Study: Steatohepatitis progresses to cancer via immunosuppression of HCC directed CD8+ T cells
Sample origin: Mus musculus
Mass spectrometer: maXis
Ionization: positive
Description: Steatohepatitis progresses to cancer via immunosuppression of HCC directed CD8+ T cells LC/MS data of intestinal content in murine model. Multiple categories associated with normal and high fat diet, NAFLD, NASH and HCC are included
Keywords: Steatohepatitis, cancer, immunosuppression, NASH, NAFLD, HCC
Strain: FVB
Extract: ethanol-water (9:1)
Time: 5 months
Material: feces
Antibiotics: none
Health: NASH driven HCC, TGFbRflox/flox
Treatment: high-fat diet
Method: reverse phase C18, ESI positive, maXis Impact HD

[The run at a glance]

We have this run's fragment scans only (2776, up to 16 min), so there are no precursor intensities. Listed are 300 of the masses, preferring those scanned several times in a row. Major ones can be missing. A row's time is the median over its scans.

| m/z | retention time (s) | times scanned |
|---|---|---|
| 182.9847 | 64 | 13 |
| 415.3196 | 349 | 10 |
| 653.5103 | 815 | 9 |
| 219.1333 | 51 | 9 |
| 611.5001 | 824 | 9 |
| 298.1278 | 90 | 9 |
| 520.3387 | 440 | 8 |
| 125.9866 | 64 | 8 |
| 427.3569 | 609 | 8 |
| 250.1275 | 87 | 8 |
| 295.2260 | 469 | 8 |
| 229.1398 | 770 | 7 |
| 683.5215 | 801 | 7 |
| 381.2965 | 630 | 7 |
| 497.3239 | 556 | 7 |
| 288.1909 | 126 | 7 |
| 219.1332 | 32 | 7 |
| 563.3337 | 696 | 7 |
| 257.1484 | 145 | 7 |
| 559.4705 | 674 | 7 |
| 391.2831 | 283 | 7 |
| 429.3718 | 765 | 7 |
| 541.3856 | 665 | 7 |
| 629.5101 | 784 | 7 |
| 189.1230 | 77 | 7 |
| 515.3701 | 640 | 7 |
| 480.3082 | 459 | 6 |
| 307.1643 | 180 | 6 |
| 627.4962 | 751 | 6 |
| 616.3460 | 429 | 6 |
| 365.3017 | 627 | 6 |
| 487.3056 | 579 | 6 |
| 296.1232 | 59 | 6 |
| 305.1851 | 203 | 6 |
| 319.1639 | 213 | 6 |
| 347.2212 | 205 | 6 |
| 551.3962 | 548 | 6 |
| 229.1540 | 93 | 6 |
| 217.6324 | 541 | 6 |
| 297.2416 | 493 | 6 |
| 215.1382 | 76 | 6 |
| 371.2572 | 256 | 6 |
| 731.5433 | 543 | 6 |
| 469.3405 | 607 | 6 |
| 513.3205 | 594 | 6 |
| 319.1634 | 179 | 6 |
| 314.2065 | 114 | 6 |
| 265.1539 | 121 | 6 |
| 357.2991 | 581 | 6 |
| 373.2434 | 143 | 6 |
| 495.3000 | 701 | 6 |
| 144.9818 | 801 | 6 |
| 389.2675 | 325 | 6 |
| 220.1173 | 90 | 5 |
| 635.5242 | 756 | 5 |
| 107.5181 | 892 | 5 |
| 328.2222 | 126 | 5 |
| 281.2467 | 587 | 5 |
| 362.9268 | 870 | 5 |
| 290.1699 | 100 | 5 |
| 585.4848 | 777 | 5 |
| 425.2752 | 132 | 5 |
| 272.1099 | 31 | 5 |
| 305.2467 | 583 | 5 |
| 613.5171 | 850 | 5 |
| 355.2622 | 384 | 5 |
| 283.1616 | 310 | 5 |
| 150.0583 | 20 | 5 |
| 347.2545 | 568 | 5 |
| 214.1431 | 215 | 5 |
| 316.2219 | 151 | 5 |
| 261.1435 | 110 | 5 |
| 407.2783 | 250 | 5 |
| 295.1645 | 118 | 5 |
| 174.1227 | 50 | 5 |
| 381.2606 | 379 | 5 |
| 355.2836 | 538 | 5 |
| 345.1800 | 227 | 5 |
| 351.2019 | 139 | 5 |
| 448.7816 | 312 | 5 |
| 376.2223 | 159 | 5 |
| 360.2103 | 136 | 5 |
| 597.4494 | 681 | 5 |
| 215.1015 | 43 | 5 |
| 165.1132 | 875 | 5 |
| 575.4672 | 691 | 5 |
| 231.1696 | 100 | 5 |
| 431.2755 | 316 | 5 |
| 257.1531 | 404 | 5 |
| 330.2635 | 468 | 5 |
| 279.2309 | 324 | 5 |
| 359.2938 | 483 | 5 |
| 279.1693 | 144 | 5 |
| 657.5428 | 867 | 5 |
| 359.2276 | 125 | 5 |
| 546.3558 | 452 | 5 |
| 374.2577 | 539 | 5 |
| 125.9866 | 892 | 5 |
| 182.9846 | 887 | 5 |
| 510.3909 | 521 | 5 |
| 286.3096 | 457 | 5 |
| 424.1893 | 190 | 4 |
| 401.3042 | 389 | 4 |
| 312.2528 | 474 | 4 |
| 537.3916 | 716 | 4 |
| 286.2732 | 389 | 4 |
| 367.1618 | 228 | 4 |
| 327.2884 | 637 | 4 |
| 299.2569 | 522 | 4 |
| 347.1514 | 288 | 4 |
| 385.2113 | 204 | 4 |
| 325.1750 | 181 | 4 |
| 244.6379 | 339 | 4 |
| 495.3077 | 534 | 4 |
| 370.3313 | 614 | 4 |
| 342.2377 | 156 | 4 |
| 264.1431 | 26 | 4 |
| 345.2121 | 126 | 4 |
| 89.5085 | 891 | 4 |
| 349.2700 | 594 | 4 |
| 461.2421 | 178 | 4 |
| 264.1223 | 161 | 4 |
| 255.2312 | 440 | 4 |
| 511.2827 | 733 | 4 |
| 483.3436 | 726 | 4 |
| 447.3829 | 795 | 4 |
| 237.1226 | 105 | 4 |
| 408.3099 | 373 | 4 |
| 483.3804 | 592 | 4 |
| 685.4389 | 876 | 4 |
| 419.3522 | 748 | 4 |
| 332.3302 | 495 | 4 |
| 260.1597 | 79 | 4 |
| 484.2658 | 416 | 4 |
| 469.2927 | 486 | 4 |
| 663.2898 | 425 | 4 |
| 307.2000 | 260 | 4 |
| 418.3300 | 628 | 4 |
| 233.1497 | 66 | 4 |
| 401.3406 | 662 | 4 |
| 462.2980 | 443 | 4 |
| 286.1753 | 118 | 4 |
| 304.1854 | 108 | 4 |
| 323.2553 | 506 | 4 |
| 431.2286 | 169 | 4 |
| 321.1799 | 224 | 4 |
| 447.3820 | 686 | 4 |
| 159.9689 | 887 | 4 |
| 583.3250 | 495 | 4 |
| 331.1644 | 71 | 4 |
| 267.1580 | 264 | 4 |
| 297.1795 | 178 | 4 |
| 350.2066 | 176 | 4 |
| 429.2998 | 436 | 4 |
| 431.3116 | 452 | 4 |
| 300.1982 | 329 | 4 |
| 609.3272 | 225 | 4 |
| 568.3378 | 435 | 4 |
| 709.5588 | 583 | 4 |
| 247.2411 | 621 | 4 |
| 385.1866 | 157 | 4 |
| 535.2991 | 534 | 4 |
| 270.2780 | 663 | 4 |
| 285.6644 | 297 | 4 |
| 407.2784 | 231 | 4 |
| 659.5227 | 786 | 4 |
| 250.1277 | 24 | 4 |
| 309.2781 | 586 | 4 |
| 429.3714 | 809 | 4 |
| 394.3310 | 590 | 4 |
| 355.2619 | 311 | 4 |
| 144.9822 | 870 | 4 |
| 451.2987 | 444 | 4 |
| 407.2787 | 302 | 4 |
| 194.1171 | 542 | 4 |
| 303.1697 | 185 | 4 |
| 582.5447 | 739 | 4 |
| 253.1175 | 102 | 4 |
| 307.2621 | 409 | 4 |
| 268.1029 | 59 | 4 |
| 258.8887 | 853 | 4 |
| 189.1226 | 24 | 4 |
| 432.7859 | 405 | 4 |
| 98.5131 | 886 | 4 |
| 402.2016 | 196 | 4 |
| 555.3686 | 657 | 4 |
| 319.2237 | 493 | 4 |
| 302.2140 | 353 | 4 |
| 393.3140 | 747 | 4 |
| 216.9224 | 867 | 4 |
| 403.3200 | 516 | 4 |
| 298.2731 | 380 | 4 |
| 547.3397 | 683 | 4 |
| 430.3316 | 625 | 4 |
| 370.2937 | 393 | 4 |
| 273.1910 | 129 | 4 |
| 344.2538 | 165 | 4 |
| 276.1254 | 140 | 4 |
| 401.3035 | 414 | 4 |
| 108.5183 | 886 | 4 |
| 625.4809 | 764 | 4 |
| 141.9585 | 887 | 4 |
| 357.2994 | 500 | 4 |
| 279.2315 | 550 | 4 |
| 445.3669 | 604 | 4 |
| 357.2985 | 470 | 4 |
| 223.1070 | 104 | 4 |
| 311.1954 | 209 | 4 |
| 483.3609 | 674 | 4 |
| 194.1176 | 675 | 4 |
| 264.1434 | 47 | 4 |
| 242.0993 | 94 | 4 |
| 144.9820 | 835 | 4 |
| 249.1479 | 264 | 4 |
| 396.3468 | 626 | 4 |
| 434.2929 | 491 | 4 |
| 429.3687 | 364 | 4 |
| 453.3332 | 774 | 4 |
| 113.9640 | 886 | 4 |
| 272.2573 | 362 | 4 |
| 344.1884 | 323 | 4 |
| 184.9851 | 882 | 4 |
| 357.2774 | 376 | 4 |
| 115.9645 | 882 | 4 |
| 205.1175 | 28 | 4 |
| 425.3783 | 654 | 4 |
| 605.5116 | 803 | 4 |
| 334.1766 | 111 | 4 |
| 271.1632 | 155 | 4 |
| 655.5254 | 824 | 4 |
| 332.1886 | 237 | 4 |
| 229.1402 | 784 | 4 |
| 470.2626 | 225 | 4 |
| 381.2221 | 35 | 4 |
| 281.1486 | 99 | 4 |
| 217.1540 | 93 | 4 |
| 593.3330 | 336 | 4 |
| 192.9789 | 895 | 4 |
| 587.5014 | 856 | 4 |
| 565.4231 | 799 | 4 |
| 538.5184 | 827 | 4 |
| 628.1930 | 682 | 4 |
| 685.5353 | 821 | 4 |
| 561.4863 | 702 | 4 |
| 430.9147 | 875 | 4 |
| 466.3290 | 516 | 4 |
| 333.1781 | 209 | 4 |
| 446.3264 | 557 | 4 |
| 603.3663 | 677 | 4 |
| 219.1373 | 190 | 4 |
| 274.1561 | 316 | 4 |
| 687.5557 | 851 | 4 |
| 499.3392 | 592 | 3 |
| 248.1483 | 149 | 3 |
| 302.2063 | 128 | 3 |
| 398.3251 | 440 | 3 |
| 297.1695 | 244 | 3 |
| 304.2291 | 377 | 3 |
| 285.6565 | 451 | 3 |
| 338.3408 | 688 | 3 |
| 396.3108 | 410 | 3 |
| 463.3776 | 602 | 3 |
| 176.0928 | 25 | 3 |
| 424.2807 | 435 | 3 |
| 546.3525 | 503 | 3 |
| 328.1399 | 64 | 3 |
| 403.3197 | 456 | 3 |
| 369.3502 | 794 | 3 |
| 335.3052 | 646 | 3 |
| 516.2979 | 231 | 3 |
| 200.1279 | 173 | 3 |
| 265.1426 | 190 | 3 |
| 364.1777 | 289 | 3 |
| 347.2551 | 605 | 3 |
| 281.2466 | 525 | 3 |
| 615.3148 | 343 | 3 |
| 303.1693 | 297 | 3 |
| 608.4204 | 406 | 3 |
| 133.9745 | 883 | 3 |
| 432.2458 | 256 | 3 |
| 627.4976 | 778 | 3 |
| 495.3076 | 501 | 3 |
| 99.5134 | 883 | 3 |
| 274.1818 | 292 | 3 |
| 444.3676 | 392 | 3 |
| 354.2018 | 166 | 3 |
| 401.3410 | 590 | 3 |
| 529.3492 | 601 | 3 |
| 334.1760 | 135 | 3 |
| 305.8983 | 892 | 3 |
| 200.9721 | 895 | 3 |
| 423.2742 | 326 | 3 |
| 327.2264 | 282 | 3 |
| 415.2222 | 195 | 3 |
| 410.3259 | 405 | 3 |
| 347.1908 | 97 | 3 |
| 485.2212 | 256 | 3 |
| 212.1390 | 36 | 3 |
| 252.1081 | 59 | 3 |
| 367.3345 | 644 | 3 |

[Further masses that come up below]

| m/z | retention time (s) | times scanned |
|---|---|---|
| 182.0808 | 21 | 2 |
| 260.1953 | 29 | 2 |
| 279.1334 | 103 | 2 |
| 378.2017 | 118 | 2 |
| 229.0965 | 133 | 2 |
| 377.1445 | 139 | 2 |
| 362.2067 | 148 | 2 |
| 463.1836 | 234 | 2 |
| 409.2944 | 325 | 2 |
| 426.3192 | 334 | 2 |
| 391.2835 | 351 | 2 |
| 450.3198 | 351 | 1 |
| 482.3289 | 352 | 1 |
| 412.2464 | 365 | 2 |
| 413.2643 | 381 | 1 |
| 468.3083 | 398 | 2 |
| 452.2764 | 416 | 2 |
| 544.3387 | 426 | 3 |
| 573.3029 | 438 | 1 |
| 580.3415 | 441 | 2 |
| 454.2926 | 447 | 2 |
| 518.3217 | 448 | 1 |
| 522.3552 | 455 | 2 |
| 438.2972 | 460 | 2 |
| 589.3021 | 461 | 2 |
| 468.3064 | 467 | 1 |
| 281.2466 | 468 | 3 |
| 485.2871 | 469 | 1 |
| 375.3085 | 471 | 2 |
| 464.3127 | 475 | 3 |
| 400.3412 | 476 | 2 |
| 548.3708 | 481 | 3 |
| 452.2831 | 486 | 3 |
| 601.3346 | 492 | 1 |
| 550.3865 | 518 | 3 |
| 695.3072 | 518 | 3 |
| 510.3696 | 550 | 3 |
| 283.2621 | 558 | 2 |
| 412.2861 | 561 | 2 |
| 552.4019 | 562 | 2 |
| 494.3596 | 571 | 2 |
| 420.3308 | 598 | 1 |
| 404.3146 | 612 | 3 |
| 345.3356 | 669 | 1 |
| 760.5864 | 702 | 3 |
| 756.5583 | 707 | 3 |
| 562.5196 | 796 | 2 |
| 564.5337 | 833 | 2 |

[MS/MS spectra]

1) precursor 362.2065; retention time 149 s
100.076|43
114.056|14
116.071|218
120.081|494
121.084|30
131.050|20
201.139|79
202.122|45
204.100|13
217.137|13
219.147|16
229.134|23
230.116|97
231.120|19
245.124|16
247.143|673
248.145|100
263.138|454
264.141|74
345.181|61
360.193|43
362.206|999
Tentatively Val-Phe-Pro, CC(C)C(N)C(=O)NC(Cc1ccccc1)C(=O)N1CCCC1C(=O)O or a related isomer (C19H27N3O4, [M+H]+). Estimated probability 0.52. Class: Carboxylic acids and derivatives.
Peak formulas, by exact mass:
  100.076: C5H10NO+
  116.071: C5H10NO2+
  120.081: C8H10N+
  201.139: C13H17N2+
  202.122: C13H16NO+
  247.143: C14H19N2O2+
  263.138: C14H19N2O3+
  345.181: C19H25N2O4+
  362.206: precursor

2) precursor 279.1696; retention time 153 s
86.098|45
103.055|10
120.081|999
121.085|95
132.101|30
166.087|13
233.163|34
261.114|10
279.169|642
[M+H]+, C15H22N2O3, C(=O)(O)C(CC(C)C)NC(=O)C(N)Cc1ccccc1, H-Phe-Leu-OH [level 2] The isomer Phenylalanylisoleucine (CCC(C)C(NC(=O)C(N)Cc1ccccc1)C(=O)O) fits about as well.
Peak formulas, by exact mass:
  103.055: C8H7+
  120.081: C8H10N+
  132.101: C6H14NO2+
  233.163: C14H21N2O+
  279.169: precursor

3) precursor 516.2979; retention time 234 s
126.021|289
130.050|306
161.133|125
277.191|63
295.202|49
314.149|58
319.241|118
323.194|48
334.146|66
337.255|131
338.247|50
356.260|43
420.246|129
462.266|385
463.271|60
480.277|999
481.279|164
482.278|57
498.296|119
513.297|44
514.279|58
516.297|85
Tentative: taurohyocholic acid (C26H45NO7S, [M+H]+), CC(CCC(=O)NCCS(=O)(=O)O)C1CCC2C3C(O)C(O)C4CC(O)CCC4(C)C3CCC12C, or a close isomer.
Peak formulas, by exact mass:
  126.021: C2H8NO3S+
  319.241: C24H31+
  337.255: C21H37OS+
  462.266: C26H40NO4S+
  480.277: C26H42NO5S+
  516.297: precursor

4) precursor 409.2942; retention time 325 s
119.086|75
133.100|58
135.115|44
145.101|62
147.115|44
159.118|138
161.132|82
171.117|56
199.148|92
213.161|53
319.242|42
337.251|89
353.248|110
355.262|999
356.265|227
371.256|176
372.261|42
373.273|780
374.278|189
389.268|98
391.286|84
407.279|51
Level 3: C24H40O5 | [M+H]+ | Muricholic acid or isomer | C(CC(C)C1CCC2C3C(O)C(O)C4CC(O)CCC4(C)C3CCC12C)C(=O)O The isomer cholic acid (CC(CCC(=O)O)C1CCC2C3C(O)CC4CC(O)CCC4(C)C3CC(O)C12C) fits about as well.
Peak formulas, by exact mass:
  159.118: C12H15+
  161.132: C12H17+
  199.148: C15H19+
  319.242: C24H31+
  337.251: C24H33O+
  355.262: C24H35O2+
  373.273: C24H37O3+

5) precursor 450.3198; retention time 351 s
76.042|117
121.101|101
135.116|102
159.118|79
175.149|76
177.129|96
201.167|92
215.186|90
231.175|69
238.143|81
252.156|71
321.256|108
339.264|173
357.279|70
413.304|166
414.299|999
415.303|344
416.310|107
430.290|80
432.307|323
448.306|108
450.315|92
[M+H]+ of C26H43NO5; probably Glycohyodeoxycholic acid, CC(CCC(=O)NCC(=O)O)C1CCC2C3CC(O)C4CC(O)CCC4(C)C3CCC12C or a near isomer.

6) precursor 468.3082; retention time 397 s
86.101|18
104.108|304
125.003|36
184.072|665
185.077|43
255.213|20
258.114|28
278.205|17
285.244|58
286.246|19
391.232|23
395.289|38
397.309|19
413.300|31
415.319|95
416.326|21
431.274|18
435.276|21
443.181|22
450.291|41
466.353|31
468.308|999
lysophosphatidylcholine; LPC 14:0; C22H46NO7P; [M+H]+.

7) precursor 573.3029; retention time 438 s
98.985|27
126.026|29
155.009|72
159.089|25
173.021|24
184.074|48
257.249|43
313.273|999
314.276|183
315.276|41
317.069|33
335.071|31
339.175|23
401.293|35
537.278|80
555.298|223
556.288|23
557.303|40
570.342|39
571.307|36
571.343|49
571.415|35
A weak lead: LPI 16:0, C25H49O12P, [M+H]+. A better scan would help confirm this. Estimated probability 0.65.
Peak formulas, by exact mass:
  155.009: C3H8O5P+
  313.273: C19H37O3+

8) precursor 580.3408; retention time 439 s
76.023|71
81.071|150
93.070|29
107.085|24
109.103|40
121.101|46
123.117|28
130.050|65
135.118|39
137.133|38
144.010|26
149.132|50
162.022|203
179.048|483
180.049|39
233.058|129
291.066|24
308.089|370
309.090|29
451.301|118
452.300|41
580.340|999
Tentatively CC(C)=CCCC(C)=CCCC(C)=CCCC(C)=CCSCC(NC(=O)CCC(N)C(=O)O)C(=O)NCC(=O)O or a related isomer (C30H49N3O6S, [M+H]+). Estimated probability 0.65. Class: Carboxylic acids and derivatives.
Peak formulas, by exact mass:
  93.070: C7H9+
  107.085: C8H11+
  121.101: C9H13+
  123.117: C9H15+
  130.050: C5H8NO3+
  137.133: C10H17+
  149.132: C11H17+
  162.022: C5H8NO3S+
  291.066: C18H11O4+
  308.089: C10H18N3O6S+
  452.300: C25H42NO6+
  580.340: precursor

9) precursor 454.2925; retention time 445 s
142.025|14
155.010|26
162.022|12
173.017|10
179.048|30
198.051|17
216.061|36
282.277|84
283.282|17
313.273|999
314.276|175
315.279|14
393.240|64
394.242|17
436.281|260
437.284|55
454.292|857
Lipid: LPE 16:0 (C21H44NO7P, [M+H]+).
Peak formulas, by exact mass:
  313.273: C19H37O3+
  393.240: C19H38O6P+
  436.281: C21H43NO6P+
  454.292: precursor

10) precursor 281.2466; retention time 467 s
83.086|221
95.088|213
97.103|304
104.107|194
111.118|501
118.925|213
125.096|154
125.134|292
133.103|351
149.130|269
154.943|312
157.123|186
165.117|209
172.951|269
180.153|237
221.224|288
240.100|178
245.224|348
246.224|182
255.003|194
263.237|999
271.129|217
A weak lead: FA 18:2, C18H32O2, [M+H]+. Some main peaks are unassigned, so the spectrum may be mixed.

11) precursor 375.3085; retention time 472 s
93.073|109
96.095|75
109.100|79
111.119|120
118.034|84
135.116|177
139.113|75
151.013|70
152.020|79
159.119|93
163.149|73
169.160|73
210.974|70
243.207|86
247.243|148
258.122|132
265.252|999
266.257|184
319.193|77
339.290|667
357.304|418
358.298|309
A weak lead: MG 18:0;O, C21H42O5, [M+H]+. A better scan would help confirm this. Estimated probability 0.66.
Peak formulas, by exact mass:
  109.100: C8H13+
  135.116: C10H15+
  163.149: C12H19+
  247.243: C18H31+
  265.252: C18H33O+
  339.290: C21H39O3+

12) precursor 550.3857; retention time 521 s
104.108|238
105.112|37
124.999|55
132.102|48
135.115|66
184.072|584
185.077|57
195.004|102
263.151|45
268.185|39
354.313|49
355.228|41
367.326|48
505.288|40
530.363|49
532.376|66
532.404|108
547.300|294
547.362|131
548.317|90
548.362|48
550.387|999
LPC 20:1, C28H56NO7P, [M+H]+; lysophosphatidylcholine by its class-specific fragments.
Peak formulas, by exact mass:
  132.102: C6H14NO2+
  184.072: C5H15NO4P+
  532.376: C28H55NO6P+
  550.387: precursor

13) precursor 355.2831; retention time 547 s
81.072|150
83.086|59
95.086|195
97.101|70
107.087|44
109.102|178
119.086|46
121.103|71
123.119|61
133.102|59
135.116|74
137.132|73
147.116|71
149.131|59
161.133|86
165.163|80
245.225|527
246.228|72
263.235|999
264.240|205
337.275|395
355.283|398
C21H38O4, seen as [M+H]+: MG 18:2. Belongs to monoacylglycerol.
Peak formulas, by exact mass:
  83.086: C6H11+
  95.086: C7H11+
  97.101: C7H13+
  109.102: C8H13+
  119.086: C9H11+
  135.116: C10H15+
  137.132: C10H17+
  147.116: C11H15+
  149.131: C11H17+
  161.133: C12H17+
  165.163: C12H21+
  245.225: C18H29+
  263.235: C18H31O+
  337.275: C21H37O3+
  355.283: precursor

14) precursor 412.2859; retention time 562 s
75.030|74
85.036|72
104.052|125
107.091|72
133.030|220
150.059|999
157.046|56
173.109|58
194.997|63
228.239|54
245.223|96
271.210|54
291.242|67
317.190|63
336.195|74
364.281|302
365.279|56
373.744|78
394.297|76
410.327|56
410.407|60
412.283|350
Probably FA 18:2 amide of methionine, C23H41NO3S, as [M+H]+. Estimated probability 0.75.
Peak formulas, by exact mass:
  104.052: C4H10NS+
  150.059: C5H12NO2S+
  271.210: C16H31OS+
  412.283: precursor

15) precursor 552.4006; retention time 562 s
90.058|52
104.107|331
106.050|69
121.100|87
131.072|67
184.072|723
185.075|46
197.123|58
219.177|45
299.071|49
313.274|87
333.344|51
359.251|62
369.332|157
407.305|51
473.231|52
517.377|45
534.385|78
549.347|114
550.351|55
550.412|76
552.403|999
lysophosphatidylcholine; LPC 20:0; C28H58NO7P; [M+H]+.
Peak formulas, by exact mass:
  104.107: C5H14NO+
  106.050: C3H8NO3+
  121.100: C9H13+
  184.072: C5H15NO4P+
  313.274: C19H37O3+
  552.403: precursor

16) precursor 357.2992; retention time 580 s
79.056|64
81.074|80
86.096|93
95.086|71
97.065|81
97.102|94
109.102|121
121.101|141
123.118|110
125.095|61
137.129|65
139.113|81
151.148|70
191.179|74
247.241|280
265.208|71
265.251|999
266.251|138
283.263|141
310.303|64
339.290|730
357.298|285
Tentative: MG 18:1 (C21H40O4, [M+H]+). The chain is known only by its carbons and double bonds. Compound class: monoacylglycerol.
Peak formulas, by exact mass:
  95.086: C7H11+
  97.065: C6H9O+
  109.102: C8H13+
  121.101: C9H13+
  125.095: C8H13O+
  139.113: C9H15O+
  151.148: C11H19+
  191.179: C14H23+
  247.241: C18H31+
  265.251: C18H33O+
  283.263: C18H35O2+
  339.290: C21H39O3+
  357.298: precursor

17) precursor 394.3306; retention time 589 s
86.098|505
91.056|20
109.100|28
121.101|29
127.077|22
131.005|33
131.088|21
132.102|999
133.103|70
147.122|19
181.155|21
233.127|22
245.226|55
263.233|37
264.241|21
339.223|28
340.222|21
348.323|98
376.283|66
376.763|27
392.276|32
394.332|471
A weak lead: FA 18:2 amide of leucine, C24H43NO3, [M+H]+. A better scan would help confirm this. Estimated probability 0.69.
Peak formulas, by exact mass:
  132.102: C6H14NO2+
  245.226: C18H29+
  394.332: precursor

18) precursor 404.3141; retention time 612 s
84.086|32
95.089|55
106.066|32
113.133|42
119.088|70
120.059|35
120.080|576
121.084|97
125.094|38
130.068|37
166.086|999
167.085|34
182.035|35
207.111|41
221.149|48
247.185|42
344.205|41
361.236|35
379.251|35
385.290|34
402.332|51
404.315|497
Tentatively Phe-C16:0, CCCCCCCCCCCCCCCC(=O)NC(Cc1ccccc1)C(=O)O or a related isomer (C25H41NO3, [M+H]+). A better scan would help confirm this. Estimated probability 0.69.
Peak formulas, by exact mass:
  113.133: C8H17+
  120.080: C8H10N+
  166.086: C9H12NO2+
  404.315: precursor
Possible structures for C25H41NO3 [M+H]+ (probability):
  Phe-C16:0, CCCCCCCCCCCCCCCC(=O)NC(Cc1ccccc1)C(=O)O (0.39)
  none of these (0.61)

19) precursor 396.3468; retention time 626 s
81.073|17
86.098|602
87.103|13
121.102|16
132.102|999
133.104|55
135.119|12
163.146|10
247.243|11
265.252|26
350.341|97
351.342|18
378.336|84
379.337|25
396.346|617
[M+H]+ of FA 18:1 amide of leucine, C24H45NO3; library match, given at the level the spectrum supports. (N-acyl amide).
Peak formulas, by exact mass:
  132.102: C6H14NO2+
  350.341: C23H44NO+
  378.336: C24H44NO2+
  396.346: precursor

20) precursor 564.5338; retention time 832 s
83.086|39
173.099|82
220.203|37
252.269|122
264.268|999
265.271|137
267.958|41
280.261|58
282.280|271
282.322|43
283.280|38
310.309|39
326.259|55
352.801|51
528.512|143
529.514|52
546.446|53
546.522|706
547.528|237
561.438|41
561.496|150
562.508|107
The fragments point to ceramide: Cer 18:1;O2/18:1, C36H69NO3, [M+H]+. Double-bond positions are not determined.
Peak formulas, by exact mass:
  252.269: C17H34N+
  264.268: C18H34N+
  282.280: C18H36NO+
  528.512: C36H66NO+
  546.522: C36H68NO2+

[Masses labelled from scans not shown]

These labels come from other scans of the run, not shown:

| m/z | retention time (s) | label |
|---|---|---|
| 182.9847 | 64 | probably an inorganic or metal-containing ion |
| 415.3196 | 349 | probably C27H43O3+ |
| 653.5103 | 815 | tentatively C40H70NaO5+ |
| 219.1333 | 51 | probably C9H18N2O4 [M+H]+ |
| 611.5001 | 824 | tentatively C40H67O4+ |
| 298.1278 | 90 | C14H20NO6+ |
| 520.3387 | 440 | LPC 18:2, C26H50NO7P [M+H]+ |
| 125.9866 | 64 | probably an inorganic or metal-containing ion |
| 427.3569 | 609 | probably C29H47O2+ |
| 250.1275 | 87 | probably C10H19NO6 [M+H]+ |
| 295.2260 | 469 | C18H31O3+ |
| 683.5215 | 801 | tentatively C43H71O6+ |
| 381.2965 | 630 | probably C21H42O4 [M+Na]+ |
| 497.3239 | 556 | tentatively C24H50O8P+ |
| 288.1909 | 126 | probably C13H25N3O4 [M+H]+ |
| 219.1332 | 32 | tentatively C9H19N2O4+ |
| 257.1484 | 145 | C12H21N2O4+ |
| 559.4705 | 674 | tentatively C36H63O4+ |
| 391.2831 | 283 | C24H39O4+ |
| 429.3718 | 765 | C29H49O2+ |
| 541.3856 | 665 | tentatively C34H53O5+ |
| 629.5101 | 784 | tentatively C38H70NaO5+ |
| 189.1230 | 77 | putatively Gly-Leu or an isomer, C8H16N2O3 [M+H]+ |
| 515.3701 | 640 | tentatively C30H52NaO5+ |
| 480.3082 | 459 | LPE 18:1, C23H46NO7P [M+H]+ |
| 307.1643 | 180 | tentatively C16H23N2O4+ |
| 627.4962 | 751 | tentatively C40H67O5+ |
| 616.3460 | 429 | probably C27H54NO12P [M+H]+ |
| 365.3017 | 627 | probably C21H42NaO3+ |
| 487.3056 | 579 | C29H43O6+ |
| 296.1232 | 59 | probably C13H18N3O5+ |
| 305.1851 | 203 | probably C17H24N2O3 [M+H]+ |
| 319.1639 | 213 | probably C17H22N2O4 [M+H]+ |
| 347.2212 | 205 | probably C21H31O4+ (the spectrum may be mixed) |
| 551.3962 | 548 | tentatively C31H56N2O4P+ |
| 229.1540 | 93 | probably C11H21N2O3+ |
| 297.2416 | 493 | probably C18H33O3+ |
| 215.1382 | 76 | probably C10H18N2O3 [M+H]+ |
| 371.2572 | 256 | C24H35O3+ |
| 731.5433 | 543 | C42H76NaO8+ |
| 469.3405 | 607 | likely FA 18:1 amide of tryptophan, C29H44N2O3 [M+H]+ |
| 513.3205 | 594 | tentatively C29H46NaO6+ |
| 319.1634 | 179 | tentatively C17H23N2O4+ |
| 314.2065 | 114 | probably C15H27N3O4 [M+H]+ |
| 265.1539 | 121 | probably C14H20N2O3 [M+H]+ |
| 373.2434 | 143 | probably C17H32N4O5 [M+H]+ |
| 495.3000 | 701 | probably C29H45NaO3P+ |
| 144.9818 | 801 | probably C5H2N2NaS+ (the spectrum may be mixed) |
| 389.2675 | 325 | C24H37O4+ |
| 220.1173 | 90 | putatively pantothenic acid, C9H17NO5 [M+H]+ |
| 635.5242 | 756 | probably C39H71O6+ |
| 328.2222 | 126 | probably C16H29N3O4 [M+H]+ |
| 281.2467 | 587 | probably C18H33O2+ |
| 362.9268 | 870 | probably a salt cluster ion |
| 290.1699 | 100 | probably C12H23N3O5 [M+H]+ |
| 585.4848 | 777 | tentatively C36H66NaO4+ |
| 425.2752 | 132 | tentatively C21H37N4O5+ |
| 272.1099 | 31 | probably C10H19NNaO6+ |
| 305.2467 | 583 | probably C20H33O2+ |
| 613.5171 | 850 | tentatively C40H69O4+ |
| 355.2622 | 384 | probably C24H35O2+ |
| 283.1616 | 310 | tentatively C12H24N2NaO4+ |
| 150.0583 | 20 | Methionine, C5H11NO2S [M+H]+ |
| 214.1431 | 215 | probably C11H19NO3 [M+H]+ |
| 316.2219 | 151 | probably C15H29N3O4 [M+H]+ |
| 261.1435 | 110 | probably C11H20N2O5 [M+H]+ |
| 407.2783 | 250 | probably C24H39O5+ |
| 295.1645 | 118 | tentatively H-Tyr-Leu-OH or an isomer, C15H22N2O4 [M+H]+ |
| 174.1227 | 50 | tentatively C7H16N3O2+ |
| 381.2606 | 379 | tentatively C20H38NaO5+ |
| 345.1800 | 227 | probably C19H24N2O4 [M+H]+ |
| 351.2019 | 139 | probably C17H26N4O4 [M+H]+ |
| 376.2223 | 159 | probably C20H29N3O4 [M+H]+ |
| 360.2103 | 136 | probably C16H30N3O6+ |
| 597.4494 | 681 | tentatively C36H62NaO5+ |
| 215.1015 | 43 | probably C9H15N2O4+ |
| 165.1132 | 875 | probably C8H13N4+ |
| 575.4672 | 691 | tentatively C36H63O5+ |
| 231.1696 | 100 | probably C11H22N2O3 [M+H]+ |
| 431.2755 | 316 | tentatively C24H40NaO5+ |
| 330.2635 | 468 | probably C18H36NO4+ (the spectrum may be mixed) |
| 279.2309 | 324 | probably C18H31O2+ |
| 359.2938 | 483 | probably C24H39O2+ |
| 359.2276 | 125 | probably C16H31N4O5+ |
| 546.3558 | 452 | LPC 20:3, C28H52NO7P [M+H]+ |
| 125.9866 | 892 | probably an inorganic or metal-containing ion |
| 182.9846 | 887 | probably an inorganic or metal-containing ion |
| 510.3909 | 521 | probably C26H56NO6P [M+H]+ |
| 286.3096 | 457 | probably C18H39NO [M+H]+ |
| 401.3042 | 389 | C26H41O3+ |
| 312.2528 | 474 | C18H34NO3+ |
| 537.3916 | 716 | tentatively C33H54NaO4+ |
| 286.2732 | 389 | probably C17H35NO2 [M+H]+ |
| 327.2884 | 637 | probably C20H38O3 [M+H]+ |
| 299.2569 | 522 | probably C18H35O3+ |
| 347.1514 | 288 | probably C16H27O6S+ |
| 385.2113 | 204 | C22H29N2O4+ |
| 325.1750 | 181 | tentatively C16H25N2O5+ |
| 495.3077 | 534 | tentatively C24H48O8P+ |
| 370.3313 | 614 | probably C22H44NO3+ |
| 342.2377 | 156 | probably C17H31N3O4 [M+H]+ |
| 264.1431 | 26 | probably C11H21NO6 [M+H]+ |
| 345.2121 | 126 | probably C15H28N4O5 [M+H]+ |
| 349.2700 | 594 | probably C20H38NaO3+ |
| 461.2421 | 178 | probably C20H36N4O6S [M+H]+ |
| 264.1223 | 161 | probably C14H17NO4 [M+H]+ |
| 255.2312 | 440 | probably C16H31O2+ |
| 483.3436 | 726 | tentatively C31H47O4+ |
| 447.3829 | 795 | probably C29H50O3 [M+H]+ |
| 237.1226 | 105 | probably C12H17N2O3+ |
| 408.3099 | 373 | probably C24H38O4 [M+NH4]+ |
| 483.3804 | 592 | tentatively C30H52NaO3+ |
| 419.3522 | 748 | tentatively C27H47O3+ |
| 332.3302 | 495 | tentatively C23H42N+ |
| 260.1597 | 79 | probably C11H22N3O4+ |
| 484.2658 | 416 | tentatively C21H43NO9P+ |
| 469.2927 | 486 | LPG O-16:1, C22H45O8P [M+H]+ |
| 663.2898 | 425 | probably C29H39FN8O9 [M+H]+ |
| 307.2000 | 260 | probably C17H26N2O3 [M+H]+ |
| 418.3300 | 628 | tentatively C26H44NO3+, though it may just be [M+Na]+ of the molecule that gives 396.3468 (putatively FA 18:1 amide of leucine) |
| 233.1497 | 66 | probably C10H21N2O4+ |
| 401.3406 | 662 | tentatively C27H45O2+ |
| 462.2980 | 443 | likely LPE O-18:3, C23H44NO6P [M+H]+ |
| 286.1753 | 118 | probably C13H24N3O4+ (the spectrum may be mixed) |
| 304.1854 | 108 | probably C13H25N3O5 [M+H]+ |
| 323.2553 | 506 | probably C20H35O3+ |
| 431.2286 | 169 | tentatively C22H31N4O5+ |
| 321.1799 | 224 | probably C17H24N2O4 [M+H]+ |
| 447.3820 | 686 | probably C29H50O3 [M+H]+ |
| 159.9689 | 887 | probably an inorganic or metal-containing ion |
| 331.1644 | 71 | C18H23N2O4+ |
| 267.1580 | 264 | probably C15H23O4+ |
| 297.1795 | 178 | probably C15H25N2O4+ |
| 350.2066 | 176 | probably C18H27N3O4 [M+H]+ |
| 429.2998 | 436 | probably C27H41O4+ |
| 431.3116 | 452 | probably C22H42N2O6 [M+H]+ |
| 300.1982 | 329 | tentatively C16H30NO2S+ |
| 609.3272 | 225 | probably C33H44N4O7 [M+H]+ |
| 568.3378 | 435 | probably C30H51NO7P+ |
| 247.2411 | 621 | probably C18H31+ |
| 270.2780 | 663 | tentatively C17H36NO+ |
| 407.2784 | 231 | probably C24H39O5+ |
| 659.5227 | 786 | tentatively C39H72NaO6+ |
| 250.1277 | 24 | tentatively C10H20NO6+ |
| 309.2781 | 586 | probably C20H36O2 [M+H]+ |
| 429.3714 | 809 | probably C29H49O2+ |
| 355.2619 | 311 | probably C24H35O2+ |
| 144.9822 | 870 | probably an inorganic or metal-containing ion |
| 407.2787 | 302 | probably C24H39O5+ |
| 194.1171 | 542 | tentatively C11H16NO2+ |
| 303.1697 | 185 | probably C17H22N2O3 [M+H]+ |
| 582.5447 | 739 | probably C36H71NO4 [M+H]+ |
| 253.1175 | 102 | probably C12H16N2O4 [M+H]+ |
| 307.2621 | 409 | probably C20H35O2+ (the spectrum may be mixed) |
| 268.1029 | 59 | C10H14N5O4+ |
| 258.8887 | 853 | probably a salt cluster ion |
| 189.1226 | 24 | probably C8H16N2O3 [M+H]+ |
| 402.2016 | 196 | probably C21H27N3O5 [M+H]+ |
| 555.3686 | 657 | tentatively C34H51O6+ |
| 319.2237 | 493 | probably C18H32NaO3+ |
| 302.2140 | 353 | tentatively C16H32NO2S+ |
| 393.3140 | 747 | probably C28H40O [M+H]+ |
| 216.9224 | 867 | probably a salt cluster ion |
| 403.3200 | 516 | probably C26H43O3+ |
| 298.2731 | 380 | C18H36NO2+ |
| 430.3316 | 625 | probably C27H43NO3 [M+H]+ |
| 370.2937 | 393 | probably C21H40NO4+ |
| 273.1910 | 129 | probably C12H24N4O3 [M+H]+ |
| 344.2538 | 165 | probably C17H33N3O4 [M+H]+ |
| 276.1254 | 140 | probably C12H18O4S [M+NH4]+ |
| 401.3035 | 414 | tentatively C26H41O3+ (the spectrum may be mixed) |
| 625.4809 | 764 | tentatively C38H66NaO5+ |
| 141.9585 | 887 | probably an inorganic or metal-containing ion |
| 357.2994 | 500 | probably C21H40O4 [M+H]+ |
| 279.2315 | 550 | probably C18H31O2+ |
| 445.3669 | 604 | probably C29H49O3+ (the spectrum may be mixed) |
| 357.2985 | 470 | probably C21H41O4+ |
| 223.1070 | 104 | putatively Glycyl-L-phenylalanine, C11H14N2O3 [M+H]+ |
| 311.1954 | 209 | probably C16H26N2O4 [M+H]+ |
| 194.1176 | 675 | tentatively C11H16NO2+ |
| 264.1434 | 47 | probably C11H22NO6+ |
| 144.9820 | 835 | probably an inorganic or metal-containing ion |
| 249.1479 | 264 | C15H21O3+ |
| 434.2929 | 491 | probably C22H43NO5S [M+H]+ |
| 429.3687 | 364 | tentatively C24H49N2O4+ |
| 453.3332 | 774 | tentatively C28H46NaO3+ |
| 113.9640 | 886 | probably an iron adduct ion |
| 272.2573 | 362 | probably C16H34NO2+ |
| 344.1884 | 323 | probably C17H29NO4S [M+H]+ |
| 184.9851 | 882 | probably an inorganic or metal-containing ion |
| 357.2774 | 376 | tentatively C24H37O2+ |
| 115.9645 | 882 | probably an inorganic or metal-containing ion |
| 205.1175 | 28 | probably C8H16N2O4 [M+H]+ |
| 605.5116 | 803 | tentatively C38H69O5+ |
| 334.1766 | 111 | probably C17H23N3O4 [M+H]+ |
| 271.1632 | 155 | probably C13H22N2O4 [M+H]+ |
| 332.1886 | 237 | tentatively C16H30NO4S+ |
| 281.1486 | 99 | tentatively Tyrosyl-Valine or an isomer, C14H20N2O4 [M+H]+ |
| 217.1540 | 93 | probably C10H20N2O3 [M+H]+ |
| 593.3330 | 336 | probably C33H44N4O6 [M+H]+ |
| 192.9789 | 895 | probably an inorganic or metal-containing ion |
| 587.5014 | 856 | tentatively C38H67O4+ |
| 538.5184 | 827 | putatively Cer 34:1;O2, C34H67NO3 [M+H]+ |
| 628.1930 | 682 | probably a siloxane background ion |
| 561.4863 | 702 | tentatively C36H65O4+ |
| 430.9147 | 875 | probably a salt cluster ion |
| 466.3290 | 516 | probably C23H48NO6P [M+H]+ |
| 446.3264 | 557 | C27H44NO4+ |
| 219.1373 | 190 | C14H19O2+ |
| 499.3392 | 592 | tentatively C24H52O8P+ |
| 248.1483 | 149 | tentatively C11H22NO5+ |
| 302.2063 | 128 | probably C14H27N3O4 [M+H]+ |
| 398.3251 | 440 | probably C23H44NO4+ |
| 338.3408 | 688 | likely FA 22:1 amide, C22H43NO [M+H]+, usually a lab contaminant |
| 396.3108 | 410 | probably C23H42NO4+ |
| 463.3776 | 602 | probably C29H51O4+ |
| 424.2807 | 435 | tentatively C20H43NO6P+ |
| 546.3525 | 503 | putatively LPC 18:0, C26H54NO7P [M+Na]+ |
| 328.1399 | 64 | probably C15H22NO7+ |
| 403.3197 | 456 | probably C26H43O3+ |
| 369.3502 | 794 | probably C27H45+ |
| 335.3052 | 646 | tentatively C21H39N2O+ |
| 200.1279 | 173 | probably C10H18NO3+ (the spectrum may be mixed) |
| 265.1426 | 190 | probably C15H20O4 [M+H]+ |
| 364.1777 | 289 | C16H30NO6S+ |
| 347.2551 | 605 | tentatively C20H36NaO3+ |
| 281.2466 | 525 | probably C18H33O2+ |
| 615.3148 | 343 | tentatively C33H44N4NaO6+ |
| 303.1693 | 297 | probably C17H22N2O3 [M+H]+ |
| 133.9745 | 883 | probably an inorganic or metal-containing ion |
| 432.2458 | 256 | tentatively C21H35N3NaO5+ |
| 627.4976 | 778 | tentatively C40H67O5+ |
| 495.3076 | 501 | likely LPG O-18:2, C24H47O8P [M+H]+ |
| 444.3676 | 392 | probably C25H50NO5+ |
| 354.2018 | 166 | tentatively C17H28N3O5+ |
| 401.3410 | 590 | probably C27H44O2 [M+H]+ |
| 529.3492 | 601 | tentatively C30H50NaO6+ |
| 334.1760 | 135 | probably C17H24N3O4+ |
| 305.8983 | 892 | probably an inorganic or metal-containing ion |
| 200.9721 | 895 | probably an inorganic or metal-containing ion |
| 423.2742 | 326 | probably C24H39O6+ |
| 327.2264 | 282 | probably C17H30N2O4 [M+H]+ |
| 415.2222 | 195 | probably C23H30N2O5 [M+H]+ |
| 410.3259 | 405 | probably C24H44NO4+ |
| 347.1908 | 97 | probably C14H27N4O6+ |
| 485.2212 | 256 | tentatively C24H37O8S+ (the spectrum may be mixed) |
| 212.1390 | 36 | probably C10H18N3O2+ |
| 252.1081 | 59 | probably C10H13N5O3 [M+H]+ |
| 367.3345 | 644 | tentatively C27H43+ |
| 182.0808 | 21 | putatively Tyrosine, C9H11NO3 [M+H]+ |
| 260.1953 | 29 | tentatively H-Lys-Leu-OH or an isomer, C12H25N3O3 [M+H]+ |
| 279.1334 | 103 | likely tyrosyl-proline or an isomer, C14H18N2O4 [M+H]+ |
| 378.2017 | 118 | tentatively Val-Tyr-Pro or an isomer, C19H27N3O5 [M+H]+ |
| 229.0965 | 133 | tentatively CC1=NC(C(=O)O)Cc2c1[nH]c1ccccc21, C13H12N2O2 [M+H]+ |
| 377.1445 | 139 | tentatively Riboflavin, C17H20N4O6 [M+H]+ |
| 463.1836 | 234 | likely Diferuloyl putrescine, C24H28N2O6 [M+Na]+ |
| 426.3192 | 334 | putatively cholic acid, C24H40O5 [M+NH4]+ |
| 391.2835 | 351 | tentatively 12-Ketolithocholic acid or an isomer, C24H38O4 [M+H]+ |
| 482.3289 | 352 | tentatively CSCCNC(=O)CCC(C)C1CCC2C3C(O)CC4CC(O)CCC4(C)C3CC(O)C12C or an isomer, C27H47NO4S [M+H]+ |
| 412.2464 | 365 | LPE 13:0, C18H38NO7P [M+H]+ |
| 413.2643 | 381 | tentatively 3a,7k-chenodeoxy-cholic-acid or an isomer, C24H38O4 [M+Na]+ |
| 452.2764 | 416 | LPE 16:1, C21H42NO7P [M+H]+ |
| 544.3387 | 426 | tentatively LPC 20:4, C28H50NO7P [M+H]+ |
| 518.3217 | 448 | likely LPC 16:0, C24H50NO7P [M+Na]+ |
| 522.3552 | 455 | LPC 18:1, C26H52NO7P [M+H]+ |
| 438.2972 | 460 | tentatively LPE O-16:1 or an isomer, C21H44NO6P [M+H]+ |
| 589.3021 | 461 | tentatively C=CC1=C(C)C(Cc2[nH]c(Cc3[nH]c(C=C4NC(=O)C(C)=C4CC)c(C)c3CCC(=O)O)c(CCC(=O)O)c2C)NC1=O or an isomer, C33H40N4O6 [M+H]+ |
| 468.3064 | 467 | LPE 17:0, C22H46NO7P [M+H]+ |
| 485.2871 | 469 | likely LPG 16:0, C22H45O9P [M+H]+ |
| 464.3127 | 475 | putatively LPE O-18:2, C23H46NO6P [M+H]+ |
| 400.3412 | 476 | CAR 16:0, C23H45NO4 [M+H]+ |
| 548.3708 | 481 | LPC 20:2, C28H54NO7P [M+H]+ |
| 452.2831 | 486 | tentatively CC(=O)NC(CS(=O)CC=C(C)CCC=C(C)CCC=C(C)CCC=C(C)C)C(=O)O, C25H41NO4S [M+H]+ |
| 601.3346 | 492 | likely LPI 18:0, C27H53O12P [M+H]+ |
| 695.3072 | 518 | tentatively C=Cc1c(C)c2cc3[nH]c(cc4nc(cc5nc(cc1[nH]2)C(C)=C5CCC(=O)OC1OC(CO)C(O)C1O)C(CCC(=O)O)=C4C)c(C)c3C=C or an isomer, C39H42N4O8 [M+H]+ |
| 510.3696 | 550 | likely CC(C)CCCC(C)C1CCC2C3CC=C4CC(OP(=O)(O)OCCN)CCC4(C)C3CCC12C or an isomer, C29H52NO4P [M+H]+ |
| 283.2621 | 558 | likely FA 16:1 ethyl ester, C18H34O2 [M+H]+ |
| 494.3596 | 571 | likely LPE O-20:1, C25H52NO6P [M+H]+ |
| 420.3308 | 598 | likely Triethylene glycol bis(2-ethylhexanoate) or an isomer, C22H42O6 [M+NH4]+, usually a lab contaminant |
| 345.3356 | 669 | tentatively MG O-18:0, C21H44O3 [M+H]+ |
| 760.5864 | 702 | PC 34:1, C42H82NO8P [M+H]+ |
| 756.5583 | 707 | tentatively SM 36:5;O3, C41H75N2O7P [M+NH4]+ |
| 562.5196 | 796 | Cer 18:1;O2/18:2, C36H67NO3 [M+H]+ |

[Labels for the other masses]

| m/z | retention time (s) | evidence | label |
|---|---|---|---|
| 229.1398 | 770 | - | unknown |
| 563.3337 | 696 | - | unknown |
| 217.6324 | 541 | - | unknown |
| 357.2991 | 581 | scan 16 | tentatively MG 18:1 or an isomer, C21H40O4 [M+H]+ |
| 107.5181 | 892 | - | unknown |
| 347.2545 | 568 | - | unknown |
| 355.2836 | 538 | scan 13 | putatively MG 18:2, C21H38O4 [M+H]+ |
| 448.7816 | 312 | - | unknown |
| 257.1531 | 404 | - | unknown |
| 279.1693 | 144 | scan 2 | putatively H-Phe-Leu-OH or an isomer, C15H22N2O3 [M+H]+ |
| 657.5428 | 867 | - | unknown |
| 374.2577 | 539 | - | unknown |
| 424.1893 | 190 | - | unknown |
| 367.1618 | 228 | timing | probably [M+Na]+ of the molecule that gives 345.1800 (C19H24N2O4) |
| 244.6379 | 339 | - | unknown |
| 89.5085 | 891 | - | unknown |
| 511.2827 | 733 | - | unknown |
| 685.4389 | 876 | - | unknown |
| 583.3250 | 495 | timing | probably [M+H-H2O]+ of the molecule that gives 601.3346 (likely LPI 18:0) |
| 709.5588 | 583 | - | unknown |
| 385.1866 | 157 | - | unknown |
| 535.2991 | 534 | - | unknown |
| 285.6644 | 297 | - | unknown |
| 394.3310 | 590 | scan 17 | tentatively FA 18:2 amide of leucine, C24H43NO3 [M+H]+ |
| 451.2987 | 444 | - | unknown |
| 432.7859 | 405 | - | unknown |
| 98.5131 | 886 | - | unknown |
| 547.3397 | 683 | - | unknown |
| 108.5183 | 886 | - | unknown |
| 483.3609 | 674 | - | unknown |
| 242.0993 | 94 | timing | probably [M+Na]+ of the molecule that gives 220.1173 (putatively pantothenic acid) |
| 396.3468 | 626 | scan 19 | putatively FA 18:1 amide of leucine, C24H45NO3 [M+H]+ |
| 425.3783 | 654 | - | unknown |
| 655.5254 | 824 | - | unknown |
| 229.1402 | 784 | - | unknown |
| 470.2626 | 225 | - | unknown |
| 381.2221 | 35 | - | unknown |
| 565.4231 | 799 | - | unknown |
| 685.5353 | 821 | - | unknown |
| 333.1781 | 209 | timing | probably [M+Na]+ of the molecule that gives 311.1954 (C16H26N2O4) |
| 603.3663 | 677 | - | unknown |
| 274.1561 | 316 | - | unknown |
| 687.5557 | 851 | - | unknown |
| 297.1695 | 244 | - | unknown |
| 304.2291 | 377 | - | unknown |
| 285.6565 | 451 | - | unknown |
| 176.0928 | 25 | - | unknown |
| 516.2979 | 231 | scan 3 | tentatively taurohyocholic acid or an isomer, C26H45NO7S [M+H]+ |
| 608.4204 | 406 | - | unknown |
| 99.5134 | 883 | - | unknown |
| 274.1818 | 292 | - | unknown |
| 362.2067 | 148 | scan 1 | tentatively Val-Phe-Pro or an isomer, C19H27N3O4 [M+H]+ |
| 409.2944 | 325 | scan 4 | tentatively Muricholic acid or an isomer, C24H40O5 [M+H]+ |
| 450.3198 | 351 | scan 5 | likely Glycohyodeoxycholic acid or an isomer, C26H43NO5 [M+H]+ |
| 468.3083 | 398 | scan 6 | LPC 14:0, C22H46NO7P [M+H]+ |
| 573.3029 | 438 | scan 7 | tentatively LPI 16:0, C25H49O12P [M+H]+ |
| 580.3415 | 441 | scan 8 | tentatively CC(C)=CCCC(C)=CCCC(C)=CCCC(C)=CCSCC(NC(=O)CCC(N)C(=O)O)C(=O)NCC(=O)O or an isomer, C30H49N3O6S [M+H]+ |
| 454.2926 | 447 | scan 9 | LPE 16:0, C21H44NO7P [M+H]+ |
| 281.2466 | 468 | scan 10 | tentatively FA 18:2, C18H32O2 [M+H]+ (the spectrum may be mixed) |
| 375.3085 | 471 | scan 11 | tentatively MG 18:0;O, C21H42O5 [M+H]+ |
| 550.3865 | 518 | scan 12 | LPC 20:1, C28H56NO7P [M+H]+ |
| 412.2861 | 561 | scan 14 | likely FA 18:2 amide of methionine, C23H41NO3S [M+H]+ |
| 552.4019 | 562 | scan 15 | LPC 20:0, C28H58NO7P [M+H]+ |
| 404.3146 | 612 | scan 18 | tentatively Phe-C16:0 or an isomer, C25H41NO3 [M+H]+ |
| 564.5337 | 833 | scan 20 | Cer 18:1;O2/18:1, C36H69NO3 [M+H]+ |

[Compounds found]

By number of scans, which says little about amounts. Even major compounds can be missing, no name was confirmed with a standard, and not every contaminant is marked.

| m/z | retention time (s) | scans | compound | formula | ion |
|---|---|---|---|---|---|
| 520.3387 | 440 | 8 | LPC 18:2 | C26H50NO7P | [M+H]+ |
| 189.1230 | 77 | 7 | putatively Gly-Leu or an isomer | C8H16N2O3 | [M+H]+ |
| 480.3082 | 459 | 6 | LPE 18:1 | C23H46NO7P | [M+H]+ |
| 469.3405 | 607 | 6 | likely FA 18:1 amide of tryptophan | C29H44N2O3 | [M+H]+ |
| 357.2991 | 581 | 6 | tentatively MG 18:1 or an isomer | C21H40O4 | [M+H]+ |
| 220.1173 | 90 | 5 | putatively pantothenic acid | C9H17NO5 | [M+H]+ |
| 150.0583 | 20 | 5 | Methionine | C5H11NO2S | [M+H]+ |
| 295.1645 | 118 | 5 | tentatively H-Tyr-Leu-OH or an isomer | C15H22N2O4 | [M+H]+ |
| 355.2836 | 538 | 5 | putatively MG 18:2 | C21H38O4 | [M+H]+ |
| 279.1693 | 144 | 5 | putatively H-Phe-Leu-OH or an isomer | C15H22N2O3 | [M+H]+ |
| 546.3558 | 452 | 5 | LPC 20:3 | C28H52NO7P | [M+H]+ |
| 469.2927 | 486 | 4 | LPG O-16:1 | C22H45O8P | [M+H]+ |
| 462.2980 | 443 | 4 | likely LPE O-18:3 | C23H44NO6P | [M+H]+ |
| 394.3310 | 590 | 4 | tentatively FA 18:2 amide of leucine | C24H43NO3 | [M+H]+ |
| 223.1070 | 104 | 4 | putatively Glycyl-L-phenylalanine | C11H14N2O3 | [M+H]+ |
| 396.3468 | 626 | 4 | putatively FA 18:1 amide of leucine | C24H45NO3 | [M+H]+ |
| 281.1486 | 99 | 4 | tentatively Tyrosyl-Valine or an isomer | C14H20N2O4 | [M+H]+ |
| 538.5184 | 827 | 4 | putatively Cer 34:1;O2 | C34H67NO3 | [M+H]+ |
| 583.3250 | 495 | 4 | likely LPI 18:0 | C27H53O12P | probably [M+H-H2O]+ |
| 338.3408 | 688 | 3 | likely FA 22:1 amide, usually a lab contaminant | C22H43NO | [M+H]+ |
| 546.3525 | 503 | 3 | putatively LPC 18:0 | C26H54NO7P | [M+Na]+ |
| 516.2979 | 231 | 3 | tentatively taurohyocholic acid or an isomer | C26H45NO7S | [M+H]+ |
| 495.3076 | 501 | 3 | likely LPG O-18:2 | C24H47O8P | [M+H]+ |
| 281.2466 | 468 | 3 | tentatively FA 18:2 (the spectrum may be mixed) | C18H32O2 | [M+H]+ |
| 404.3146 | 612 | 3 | tentatively Phe-C16:0 or an isomer | C25H41NO3 | [M+H]+ |
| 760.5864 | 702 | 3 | PC 34:1 | C42H82NO8P | [M+H]+ |
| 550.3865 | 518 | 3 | LPC 20:1 | C28H56NO7P | [M+H]+ |
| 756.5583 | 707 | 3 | tentatively SM 36:5;O3 | C41H75N2O7P | [M+NH4]+ |
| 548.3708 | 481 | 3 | LPC 20:2 | C28H54NO7P | [M+H]+ |
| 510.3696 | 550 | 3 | likely CC(C)CCCC(C)C1CCC2C3CC=C4CC(OP(=O)(O)OCCN)CCC4(C)C3CCC12C or an isomer | C29H52NO4P | [M+H]+ |
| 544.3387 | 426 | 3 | tentatively LPC 20:4 | C28H50NO7P | [M+H]+ |
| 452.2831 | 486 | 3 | tentatively CC(=O)NC(CS(=O)CC=C(C)CCC=C(C)CCC=C(C)CCC=C(C)C)C(=O)O | C25H41NO4S | [M+H]+ |
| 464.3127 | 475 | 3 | putatively LPE O-18:2 | C23H46NO6P | [M+H]+ |
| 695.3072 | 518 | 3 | tentatively C=Cc1c(C)c2cc3[nH]c(cc4nc(cc5nc(cc1[nH]2)C(C)=C5CCC(=O)OC1OC(CO)C(O)C1O)C(CCC(=O)O)=C4C)c(C)c3C=C or an isomer | C39H42N4O8 | [M+H]+ |
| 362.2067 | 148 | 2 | tentatively Val-Phe-Pro or an isomer | C19H27N3O4 | [M+H]+ |
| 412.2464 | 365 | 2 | LPE 13:0 | C18H38NO7P | [M+H]+ |
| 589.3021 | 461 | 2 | tentatively C=CC1=C(C)C(Cc2[nH]c(Cc3[nH]c(C=C4NC(=O)C(C)=C4CC)c(C)c3CCC(=O)O)c(CCC(=O)O)c2C)NC1=O or an isomer | C33H40N4O6 | [M+H]+ |
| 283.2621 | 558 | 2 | likely FA 16:1 ethyl ester | C18H34O2 | [M+H]+ |
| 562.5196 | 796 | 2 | Cer 18:1;O2/18:2 | C36H67NO3 | [M+H]+ |
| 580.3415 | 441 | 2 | tentatively CC(C)=CCCC(C)=CCCC(C)=CCCC(C)=CCSCC(NC(=O)CCC(N)C(=O)O)C(=O)NCC(=O)O or an isomer | C30H49N3O6S | [M+H]+ |
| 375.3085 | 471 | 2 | tentatively MG 18:0;O | C21H42O5 | [M+H]+ |
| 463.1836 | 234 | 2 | likely Diferuloyl putrescine | C24H28N2O6 | [M+Na]+ |
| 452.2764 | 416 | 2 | LPE 16:1 | C21H42NO7P | [M+H]+ |
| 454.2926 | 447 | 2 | LPE 16:0 | C21H44NO7P | [M+H]+ |
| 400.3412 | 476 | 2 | CAR 16:0 | C23H45NO4 | [M+H]+ |
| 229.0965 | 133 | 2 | tentatively CC1=NC(C(=O)O)Cc2c1[nH]c1ccccc21 | C13H12N2O2 | [M+H]+ |
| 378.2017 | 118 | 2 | tentatively Val-Tyr-Pro or an isomer | C19H27N3O5 | [M+H]+ |
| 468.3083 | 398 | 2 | LPC 14:0 | C22H46NO7P | [M+H]+ |
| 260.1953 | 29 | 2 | tentatively H-Lys-Leu-OH or an isomer | C12H25N3O3 | [M+H]+ |
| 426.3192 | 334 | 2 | putatively cholic acid | C24H40O5 | [M+NH4]+ |
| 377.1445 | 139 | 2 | tentatively Riboflavin | C17H20N4O6 | [M+H]+ |
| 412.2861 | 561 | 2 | likely FA 18:2 amide of methionine | C23H41NO3S | [M+H]+ |
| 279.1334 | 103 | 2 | likely tyrosyl-proline or an isomer | C14H18N2O4 | [M+H]+ |
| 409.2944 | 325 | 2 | tentatively Muricholic acid or an isomer | C24H40O5 | [M+H]+ |
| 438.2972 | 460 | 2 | tentatively LPE O-16:1 or an isomer | C21H44NO6P | [M+H]+ |
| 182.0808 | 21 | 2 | putatively Tyrosine | C9H11NO3 | [M+H]+ |
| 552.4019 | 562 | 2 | LPC 20:0 | C28H58NO7P | [M+H]+ |
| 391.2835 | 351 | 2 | tentatively 12-Ketolithocholic acid or an isomer | C24H38O4 | [M+H]+ |
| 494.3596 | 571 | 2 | likely LPE O-20:1 | C25H52NO6P | [M+H]+ |
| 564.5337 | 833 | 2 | Cer 18:1;O2/18:1 | C36H69NO3 | [M+H]+ |
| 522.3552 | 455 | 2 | LPC 18:1 | C26H52NO7P | [M+H]+ |
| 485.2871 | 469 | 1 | likely LPG 16:0 | C22H45O9P | [M+H]+ |
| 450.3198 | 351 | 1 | likely Glycohyodeoxycholic acid or an isomer | C26H43NO5 | [M+H]+ |
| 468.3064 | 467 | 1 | LPE 17:0 | C22H46NO7P | [M+H]+ |
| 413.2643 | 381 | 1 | tentatively 3a,7k-chenodeoxy-cholic-acid or an isomer | C24H38O4 | [M+Na]+ |
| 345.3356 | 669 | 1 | tentatively MG O-18:0 | C21H44O3 | [M+H]+ |
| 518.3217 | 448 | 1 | likely LPC 16:0 | C24H50NO7P | [M+Na]+ |
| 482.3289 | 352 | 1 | tentatively CSCCNC(=O)CCC(C)C1CCC2C3C(O)CC4CC(O)CCC4(C)C3CC(O)C12C or an isomer | C27H47NO4S | [M+H]+ |
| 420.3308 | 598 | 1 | likely Triethylene glycol bis(2-ethylhexanoate) or an isomer, usually a lab contaminant | C22H42O6 | [M+NH4]+ |
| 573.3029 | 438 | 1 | tentatively LPI 16:0 | C25H49O12P | [M+H]+ |